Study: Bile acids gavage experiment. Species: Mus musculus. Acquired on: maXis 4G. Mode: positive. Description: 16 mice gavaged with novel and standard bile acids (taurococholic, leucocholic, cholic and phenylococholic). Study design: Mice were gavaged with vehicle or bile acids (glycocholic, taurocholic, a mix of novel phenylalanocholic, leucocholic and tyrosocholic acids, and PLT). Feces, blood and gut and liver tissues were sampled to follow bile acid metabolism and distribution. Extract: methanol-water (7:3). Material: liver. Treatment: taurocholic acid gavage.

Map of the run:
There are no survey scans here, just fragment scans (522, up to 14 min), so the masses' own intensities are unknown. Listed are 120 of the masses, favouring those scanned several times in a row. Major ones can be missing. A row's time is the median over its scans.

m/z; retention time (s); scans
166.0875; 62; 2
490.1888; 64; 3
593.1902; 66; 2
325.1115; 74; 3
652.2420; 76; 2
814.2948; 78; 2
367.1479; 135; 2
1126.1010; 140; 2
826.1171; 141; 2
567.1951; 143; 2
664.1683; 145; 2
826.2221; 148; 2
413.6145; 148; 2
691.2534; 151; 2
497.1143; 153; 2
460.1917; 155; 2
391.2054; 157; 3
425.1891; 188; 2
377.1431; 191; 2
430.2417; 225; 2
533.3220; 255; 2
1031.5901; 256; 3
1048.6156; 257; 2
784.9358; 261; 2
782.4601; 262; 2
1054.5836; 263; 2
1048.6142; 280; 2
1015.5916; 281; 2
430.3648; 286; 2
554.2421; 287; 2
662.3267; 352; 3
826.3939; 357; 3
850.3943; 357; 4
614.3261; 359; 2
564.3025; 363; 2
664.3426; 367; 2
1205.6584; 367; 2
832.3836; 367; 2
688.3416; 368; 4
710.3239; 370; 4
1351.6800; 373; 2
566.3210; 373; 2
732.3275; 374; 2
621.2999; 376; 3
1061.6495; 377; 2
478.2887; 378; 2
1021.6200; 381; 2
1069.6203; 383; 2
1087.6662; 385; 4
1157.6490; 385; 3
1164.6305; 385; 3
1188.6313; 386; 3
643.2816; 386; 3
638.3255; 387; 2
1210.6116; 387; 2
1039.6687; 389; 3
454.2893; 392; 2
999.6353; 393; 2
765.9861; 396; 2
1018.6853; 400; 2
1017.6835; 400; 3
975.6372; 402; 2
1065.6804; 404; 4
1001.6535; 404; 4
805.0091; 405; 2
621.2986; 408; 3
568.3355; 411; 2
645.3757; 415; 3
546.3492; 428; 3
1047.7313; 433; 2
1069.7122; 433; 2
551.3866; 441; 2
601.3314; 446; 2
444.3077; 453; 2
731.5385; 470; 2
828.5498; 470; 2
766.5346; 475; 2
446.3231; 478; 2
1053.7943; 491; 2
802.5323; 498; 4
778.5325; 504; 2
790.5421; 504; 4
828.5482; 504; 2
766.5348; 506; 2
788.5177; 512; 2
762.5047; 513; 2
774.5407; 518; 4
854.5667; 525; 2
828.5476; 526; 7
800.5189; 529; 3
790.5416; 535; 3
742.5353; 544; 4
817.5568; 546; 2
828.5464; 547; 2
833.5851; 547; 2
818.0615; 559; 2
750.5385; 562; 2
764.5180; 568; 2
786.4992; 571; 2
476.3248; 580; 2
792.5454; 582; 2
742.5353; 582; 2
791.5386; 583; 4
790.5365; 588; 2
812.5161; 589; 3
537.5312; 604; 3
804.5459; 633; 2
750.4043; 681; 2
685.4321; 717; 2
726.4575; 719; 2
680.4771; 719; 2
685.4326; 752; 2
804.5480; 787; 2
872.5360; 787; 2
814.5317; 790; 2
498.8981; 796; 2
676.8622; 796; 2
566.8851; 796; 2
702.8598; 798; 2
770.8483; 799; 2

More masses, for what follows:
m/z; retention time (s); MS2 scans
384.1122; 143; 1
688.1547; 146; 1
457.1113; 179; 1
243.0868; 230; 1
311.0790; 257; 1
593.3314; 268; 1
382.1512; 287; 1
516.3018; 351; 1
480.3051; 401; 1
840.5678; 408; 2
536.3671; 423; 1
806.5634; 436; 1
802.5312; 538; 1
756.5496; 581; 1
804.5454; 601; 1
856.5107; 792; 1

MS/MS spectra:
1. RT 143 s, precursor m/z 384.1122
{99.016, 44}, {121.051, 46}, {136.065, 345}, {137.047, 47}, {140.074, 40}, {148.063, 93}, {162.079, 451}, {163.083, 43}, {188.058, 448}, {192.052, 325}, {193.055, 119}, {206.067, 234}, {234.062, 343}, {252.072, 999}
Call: Tentative: S-N6-succinyladenosine (C14H17N5O8, [M+H]+), O=C(O)CC(Nc1ncnc2c1ncn2C1OC(CO)C(O)C1O)C(=O)O, or a close isomer.
Peaks:
121.051 C5H5N4+
148.063 C6H6N5+
162.079 C9H10N2O+•

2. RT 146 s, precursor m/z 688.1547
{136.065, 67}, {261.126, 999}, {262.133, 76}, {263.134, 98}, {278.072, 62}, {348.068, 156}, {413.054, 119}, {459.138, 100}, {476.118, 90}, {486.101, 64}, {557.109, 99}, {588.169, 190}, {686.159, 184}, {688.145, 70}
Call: Tentatively 3'-Dephosphocoenzyme A, CC(C)(COP(=O)(O)OP(=O)(O)OCC1OC(n2cnc3c(N)ncnc32)C(O)C1O)C(O)C(=O)NCCC(=O)NCCS (C21H35N7O13P2S, [M+H]+). This scan alone may not settle the call.
Structure candidates for C21H35N7O13P2S [M+H]+, most likely first:
3'-Dephosphocoenzyme A, CC(C)(COP(=O)(O)OP(=O)(O)OCC1OC(n2cnc3c(N)ncnc32)C(O)C1O)C(O)C(=O)NCCC(=O)NCCS (0.60)
not listed (0.40)
Peaks:
588.169 C19H36N5O10P2S+

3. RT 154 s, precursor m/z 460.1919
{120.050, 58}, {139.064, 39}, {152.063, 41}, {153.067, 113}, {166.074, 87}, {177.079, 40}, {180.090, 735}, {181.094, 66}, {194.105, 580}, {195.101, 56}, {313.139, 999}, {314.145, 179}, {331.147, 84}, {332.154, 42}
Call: [M+H]+ of C20H25N7O6: 5-methyltetrahydrofolic acid, CN1c2c(nc(N)[nH]c2=O)NCC1CNc1ccc(C(=O)NC(CCC(=O)O)C(=O)O)cc1. Likely class: Pteridines and derivatives.
Structure candidates for C20H25N7O6 [M+H]+, most likely first:
5-methyltetrahydrofolic acid, CN1c2c(nc(N)[nH]c2=O)NCC1CNc1ccc(C(=O)NC(CCC(=O)O)C(=O)O)cc1 (0.93)
not listed (0.07)
Peaks:
153.067 C7H9N2O2+
180.090 C9H12N2O2+•
194.105 C8H12N5O+ from *CC1CNc2nc(N)[nH]c(=O)c2N1C
313.139 C14H21N2O6+

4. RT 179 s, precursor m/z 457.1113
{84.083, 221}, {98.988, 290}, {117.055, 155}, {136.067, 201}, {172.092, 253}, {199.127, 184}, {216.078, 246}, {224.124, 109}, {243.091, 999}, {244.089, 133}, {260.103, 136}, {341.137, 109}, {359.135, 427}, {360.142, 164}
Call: Tentatively flavin mononucleotide, Cc1cc2nc3c(O)nc(=O)nc-3n(CC(O)C(O)C(O)COP(=O)(O)O)c2cc1C (C17H21N4O9P, [M+H]+). This scan alone may not settle the call.
Structure candidates for C17H21N4O9P [M+H]+, most likely first:
flavin mononucleotide, Cc1cc2nc3c(O)nc(=O)nc-3n(CC(O)C(O)C(O)COP(=O)(O)O)c2cc1C (0.70)
Cc1ccc2c(nc3c(=O)[nH]c(=O)nc-3n2CC(O)C(O)C(O)COP(=O)(O)O)c1C (0.06)
Cc1cc2nc3c(=O)[nH]c(=O)nc-3n(CC(O)C(OP(=O)(O)O)C(O)CO)c2cc1C (0.04)
Cc1cc2nc3c(=O)[nH]c(=O)nc-3n(CC(O)C(O)C(CO)OP(=O)(O)O)c2cc1C (0.04)
not listed (0.16)
Peaks:
117.055 C5H9O3+
216.078 C11H10N3O2+
260.103 C13H14N3O3+
359.135 C17H19N4O5+

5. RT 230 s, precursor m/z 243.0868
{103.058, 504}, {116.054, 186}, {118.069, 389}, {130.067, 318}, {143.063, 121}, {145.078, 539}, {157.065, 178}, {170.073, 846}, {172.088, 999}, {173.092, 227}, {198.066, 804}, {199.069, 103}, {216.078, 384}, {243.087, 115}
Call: Neutral formula C12H10N4O2 ([M+H]+); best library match lumichrome, SMILES Cc1cc2nc3[nH]c(=O)[nH]c(=O)c3nc2cc1C.
Peaks:
172.088 C10H10N3+
198.066 C11H8N3O+
216.078 C11H10N3O2+
243.087 C12H11N4O2+ precursor

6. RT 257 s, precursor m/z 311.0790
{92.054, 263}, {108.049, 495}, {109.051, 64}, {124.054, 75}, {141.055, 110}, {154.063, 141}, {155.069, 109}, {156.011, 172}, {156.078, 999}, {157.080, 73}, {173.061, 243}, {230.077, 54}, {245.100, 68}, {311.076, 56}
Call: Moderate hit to Sulfadimethoxine, COc1cc(NS(=O)(=O)c2ccc(N)cc2)nc(OC)n1; C12H14N4O4S as [M+H]+. The formula is firmer than the structure. Could also be Sulfadoxine (COc1ncnc(NS(=O)(=O)c2ccc(N)cc2)c1OC).
Peaks:
108.049 C3H10NOS+
141.055 C7H9O3+
154.063 C8H10O3+•
155.069 C6H9N3O2+•
156.011 C6H6NO2S+

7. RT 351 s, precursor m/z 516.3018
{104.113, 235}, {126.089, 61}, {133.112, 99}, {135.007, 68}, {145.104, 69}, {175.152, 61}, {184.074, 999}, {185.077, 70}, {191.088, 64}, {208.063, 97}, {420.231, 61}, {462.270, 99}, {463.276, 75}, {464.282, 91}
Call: A weak lead: LPC 18:4 or its isomer PC O-18:4, C26H46NO7P, [M+H]+. This scan alone may not settle the call.
Peaks:
184.074 C5H15NO4P+
420.231 C23H35NO4P+

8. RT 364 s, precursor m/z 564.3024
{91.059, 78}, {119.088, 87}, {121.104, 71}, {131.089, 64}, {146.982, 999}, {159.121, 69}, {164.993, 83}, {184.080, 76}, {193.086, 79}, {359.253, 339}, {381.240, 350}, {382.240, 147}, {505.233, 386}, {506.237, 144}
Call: Likely the lipid LPC 20:5 (C28H48NO7P, [M+Na]+).
Peaks:
146.982 C2H5NaO4P+
164.993 C2H7NaO5P+
193.086 C11H13O3+
505.233 C25H39NaO7P+

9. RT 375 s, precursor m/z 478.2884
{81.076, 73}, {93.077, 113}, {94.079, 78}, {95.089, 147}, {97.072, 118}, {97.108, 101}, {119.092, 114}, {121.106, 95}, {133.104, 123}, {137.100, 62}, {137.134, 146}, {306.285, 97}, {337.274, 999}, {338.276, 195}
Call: lysophosphatidylethanolamine; LPE 18:2; C23H44NO7P; [M+H]+.
Peaks:
337.274 C21H37O3+

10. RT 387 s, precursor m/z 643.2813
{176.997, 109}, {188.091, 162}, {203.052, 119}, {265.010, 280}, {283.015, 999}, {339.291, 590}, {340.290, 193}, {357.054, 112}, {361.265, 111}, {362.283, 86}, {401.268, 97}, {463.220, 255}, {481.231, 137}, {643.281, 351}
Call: A weak lead: LPI 20:4, C29H49O12P, [M+Na]+.
Peaks:
203.052 C6H12NaO6+
339.291 C21H39O3+
643.281 C29H49NaO12P+ precursor

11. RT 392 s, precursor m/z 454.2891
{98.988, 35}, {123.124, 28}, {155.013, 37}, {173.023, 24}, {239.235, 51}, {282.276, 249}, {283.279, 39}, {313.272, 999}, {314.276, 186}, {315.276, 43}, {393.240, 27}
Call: lysophosphatidylethanolamine; LPE 16:0; C21H44NO7P; [M+H]+.

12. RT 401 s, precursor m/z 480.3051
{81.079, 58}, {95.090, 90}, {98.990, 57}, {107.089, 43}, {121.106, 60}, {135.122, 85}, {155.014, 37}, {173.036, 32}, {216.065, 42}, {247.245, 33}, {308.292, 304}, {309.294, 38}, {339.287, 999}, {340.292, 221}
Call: Level 3: LPE 18:1 | C23H46NO7P | [M+H]+. Double-bond position and branching are not determined.

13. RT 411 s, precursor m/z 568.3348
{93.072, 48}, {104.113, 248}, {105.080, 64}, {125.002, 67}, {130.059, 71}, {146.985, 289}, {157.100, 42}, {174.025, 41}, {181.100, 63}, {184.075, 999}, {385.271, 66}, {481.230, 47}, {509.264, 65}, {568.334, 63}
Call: Likely the lipid LPC 22:6 (C30H50NO7P, [M+H]+).
Peaks:
146.985 C4H4O4P+
181.100 C7H18O3P+
184.075 C12H10NO+
385.271 C18H42O6P+
568.334 C30H51NO7P+ precursor

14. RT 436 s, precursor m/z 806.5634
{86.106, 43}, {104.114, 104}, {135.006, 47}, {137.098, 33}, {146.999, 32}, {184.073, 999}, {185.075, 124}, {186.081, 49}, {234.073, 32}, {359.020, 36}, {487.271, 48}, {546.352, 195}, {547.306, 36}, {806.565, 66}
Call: Level 3: PC 38:6 | C46H80NO8P | [M+H]+. Sum composition; the individual chains are not resolved.
Peaks:
184.073 C5H15NO4P+
806.565 C46H81NO8P+ precursor

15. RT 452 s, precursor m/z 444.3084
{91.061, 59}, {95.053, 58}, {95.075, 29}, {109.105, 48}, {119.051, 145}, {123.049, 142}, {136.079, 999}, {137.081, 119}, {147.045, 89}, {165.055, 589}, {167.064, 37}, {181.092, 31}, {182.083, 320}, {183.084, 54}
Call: Lipid FA 18:2 amide of tyrosine (C27H41NO4, [M+H]+), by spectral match.
Peaks:
147.045 C9H7O2+
165.055 C9H9O3+

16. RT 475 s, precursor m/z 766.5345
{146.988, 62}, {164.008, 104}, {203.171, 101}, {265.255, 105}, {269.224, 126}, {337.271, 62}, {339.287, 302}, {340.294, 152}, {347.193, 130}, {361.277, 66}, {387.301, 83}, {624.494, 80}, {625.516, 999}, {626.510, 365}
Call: [M+H]+ of PE 38:5, C43H76NO8P (rule-based lipid annotation).
Peaks:
387.301 C22H44O3P+

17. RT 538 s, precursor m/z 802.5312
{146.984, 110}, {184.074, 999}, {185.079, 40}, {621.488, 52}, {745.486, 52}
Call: Likely the lipid PC 38:8 (C46H76NO8P, [M+H]+). This scan alone may not settle the call.
Peaks:
146.984 C4H4O4P+
184.074 C5H15NO4P+

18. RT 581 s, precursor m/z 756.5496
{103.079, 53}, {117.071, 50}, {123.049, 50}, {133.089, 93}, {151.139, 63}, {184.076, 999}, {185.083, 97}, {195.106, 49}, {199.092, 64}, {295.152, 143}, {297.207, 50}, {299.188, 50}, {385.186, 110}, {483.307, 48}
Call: Likely the lipid PC 34:3 (C42H78NO8P, [M+H]+).
Peaks:
184.076 C12H10NO+
297.207 C17H29O4+
483.307 C23H48O8P+

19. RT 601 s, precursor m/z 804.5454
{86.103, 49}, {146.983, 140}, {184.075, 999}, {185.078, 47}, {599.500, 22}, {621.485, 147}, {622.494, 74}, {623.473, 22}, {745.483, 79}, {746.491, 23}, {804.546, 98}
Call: [M+H]+ of PC 38:7, C46H78NO8P.
Peaks:
184.075 C5H15NO4P+
621.485 C34H70O7P+
745.483 C43H70O8P+
804.546 C46H79NO8P+ precursor

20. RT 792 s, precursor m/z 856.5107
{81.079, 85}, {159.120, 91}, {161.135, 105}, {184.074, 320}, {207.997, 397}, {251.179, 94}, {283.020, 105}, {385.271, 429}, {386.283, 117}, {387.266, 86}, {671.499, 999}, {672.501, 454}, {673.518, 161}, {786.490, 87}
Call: A weak lead: PS 42:10, C48H74NO10P, [M+H]+. This ion alone may not settle the call.
Peaks:
184.074 C5H15NO4P+
251.179 C19H23+
385.271 C18H42O6P+
387.266 C21H40O4P+
673.518 C45H69O4+

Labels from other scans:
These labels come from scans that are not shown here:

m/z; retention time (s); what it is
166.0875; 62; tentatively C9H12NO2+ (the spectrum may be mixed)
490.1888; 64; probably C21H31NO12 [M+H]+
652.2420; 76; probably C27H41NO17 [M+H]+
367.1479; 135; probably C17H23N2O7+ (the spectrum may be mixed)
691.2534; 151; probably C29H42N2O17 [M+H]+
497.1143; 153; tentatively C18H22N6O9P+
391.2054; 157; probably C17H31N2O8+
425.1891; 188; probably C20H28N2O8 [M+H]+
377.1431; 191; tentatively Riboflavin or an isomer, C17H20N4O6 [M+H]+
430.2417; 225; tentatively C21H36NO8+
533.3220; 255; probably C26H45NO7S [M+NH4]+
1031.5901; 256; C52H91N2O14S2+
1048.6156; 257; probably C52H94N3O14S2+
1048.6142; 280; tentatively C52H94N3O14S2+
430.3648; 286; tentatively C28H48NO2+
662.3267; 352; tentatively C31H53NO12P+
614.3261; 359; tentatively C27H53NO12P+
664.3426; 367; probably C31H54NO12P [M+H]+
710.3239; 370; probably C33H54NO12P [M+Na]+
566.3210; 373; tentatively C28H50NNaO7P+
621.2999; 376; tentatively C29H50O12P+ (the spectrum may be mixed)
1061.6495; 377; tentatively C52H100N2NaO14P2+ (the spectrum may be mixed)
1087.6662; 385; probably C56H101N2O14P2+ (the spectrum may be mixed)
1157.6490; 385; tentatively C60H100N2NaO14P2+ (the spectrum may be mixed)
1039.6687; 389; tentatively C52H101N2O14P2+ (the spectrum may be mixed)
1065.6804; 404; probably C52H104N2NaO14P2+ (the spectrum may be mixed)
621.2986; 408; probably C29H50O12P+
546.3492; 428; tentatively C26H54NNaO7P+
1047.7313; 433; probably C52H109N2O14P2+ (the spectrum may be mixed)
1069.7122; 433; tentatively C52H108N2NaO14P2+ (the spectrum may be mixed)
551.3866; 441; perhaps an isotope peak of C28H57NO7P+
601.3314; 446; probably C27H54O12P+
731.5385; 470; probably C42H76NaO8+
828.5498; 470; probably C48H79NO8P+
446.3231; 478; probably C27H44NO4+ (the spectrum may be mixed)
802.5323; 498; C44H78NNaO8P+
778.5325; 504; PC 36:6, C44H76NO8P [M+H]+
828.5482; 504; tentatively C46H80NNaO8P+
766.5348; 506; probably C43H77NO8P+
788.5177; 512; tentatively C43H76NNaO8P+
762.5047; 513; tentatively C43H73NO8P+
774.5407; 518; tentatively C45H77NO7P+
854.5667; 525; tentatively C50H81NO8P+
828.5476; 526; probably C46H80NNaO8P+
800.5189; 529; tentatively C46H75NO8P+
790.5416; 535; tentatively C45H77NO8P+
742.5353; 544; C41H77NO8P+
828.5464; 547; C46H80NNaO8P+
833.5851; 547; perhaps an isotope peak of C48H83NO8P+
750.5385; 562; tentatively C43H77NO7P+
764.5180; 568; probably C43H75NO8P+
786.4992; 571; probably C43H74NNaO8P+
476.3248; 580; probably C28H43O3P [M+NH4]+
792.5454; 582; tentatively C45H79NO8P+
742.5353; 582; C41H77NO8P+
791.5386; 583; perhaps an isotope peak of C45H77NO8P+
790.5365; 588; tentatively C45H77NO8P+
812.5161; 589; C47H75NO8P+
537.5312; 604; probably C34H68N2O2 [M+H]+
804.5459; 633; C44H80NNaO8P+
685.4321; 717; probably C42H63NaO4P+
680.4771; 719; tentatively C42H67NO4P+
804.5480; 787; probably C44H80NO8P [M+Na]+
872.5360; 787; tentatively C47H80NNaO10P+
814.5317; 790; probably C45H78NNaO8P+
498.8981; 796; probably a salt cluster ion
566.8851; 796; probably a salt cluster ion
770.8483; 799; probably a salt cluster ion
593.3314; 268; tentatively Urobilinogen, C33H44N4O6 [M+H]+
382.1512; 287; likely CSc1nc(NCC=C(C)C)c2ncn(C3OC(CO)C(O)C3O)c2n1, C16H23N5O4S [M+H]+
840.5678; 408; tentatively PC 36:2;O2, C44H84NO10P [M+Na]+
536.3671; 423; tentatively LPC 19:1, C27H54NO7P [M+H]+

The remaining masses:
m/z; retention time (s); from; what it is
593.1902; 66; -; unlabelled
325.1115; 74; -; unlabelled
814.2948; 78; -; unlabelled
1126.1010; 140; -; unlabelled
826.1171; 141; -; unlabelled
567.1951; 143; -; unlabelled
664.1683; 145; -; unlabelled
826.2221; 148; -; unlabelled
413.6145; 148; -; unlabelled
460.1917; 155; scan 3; 5-methyltetrahydrofolic acid, C20H25N7O6 [M+H]+
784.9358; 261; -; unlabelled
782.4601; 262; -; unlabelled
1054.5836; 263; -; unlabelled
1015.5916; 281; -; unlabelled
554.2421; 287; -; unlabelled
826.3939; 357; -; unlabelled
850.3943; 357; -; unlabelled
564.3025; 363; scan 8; likely LPC 20:5, C28H48NO7P [M+Na]+
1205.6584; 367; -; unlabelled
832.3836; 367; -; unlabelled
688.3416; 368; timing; probably [M+H]+ of the molecule that gives 710.3239 (C33H54NO12P)
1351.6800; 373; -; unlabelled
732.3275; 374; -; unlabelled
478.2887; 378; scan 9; LPE 18:2, C23H44NO7P [M+H]+
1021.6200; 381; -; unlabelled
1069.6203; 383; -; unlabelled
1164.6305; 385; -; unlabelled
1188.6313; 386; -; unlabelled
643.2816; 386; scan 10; tentatively LPI 20:4, C29H49O12P [M+Na]+
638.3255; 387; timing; probably [M+NH4]+ of the molecule that gives 643.2816 (tentatively LPI 20:4)
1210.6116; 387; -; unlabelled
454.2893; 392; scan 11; LPE 16:0, C21H44NO7P [M+H]+
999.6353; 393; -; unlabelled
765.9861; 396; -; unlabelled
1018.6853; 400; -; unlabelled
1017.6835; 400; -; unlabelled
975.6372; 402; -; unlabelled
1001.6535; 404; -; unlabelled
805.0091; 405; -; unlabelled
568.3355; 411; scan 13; likely LPC 22:6, C30H50NO7P [M+H]+
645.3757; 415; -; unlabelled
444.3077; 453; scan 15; putatively FA 18:2 amide of tyrosine, C27H41NO4 [M+H]+
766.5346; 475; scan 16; PE 38:5, C43H76NO8P [M+H]+
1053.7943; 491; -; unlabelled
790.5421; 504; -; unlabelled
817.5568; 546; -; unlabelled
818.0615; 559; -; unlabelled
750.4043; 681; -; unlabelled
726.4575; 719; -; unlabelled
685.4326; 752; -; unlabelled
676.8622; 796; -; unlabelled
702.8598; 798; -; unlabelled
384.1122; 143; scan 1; tentatively S-N6-succinyladenosine or an isomer, C14H17N5O8 [M+H]+
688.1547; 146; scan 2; tentatively 3'-Dephosphocoenzyme A, C21H35N7O13P2S [M+H]+
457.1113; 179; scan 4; tentatively flavin mononucleotide, C17H21N4O9P [M+H]+
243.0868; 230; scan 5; putatively lumichrome, C12H10N4O2 [M+H]+
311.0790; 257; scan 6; tentatively Sulfadimethoxine or an isomer, C12H14N4O4S [M+H]+, often an added standard
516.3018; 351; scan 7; tentatively LPC 18:4 or its isomer PC O-18:4, C26H46NO7P [M+H]+
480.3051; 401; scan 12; LPE 18:1, C23H46NO7P [M+H]+
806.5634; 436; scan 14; PC 38:6, C46H80NO8P [M+H]+
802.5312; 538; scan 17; likely PC 38:8, C46H76NO8P [M+H]+
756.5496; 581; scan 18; likely PC 34:3, C42H78NO8P [M+H]+
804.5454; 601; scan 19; PC 38:7, C46H78NO8P [M+H]+
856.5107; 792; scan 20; tentatively PS 42:10, C48H74NO10P [M+H]+

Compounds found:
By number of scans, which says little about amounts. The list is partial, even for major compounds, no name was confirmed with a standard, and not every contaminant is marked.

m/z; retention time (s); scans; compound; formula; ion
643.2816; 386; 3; tentatively LPI 20:4; C29H49O12P; [M+Na]+
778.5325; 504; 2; PC 36:6; C44H76NO8P; [M+H]+
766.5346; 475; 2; PE 38:5; C43H76NO8P; [M+H]+
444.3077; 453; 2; putatively FA 18:2 amide of tyrosine; C27H41NO4; [M+H]+
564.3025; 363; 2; likely LPC 20:5; C28H48NO7P; [M+Na]+
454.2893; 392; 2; LPE 16:0; C21H44NO7P; [M+H]+
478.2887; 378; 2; LPE 18:2; C23H44NO7P; [M+H]+
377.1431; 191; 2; tentatively Riboflavin or an isomer; C17H20N4O6; [M+H]+
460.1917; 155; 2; 5-methyltetrahydrofolic acid; C20H25N7O6; [M+H]+
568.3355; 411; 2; likely LPC 22:6; C30H50NO7P; [M+H]+
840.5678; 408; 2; tentatively PC 36:2;O2; C44H84NO10P; [M+Na]+
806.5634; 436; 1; PC 38:6; C46H80NO8P; [M+H]+
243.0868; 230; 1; putatively lumichrome; C12H10N4O2; [M+H]+
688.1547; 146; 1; tentatively 3'-Dephosphocoenzyme A; C21H35N7O13P2S; [M+H]+
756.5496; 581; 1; likely PC 34:3; C42H78NO8P; [M+H]+
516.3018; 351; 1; tentatively LPC 18:4 or its isomer PC O-18:4; C26H46NO7P; [M+H]+
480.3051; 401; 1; LPE 18:1; C23H46NO7P; [M+H]+
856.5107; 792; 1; tentatively PS 42:10; C48H74NO10P; [M+H]+
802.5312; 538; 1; likely PC 38:8; C46H76NO8P; [M+H]+
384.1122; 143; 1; tentatively S-N6-succinyladenosine or an isomer; C14H17N5O8; [M+H]+
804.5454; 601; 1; PC 38:7; C46H78NO8P; [M+H]+
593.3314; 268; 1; tentatively Urobilinogen; C33H44N4O6; [M+H]+
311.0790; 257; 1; tentatively Sulfadimethoxine or an isomer, often an added standard; C12H14N4O4S; [M+H]+
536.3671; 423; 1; tentatively LPC 19:1; C27H54NO7P; [M+H]+
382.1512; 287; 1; likely CSc1nc(NCC=C(C)C)c2ncn(C3OC(CO)C(O)C3O)c2n1; C16H23N5O4S; [M+H]+
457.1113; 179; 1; tentatively flavin mononucleotide; C17H21N4O9P; [M+H]+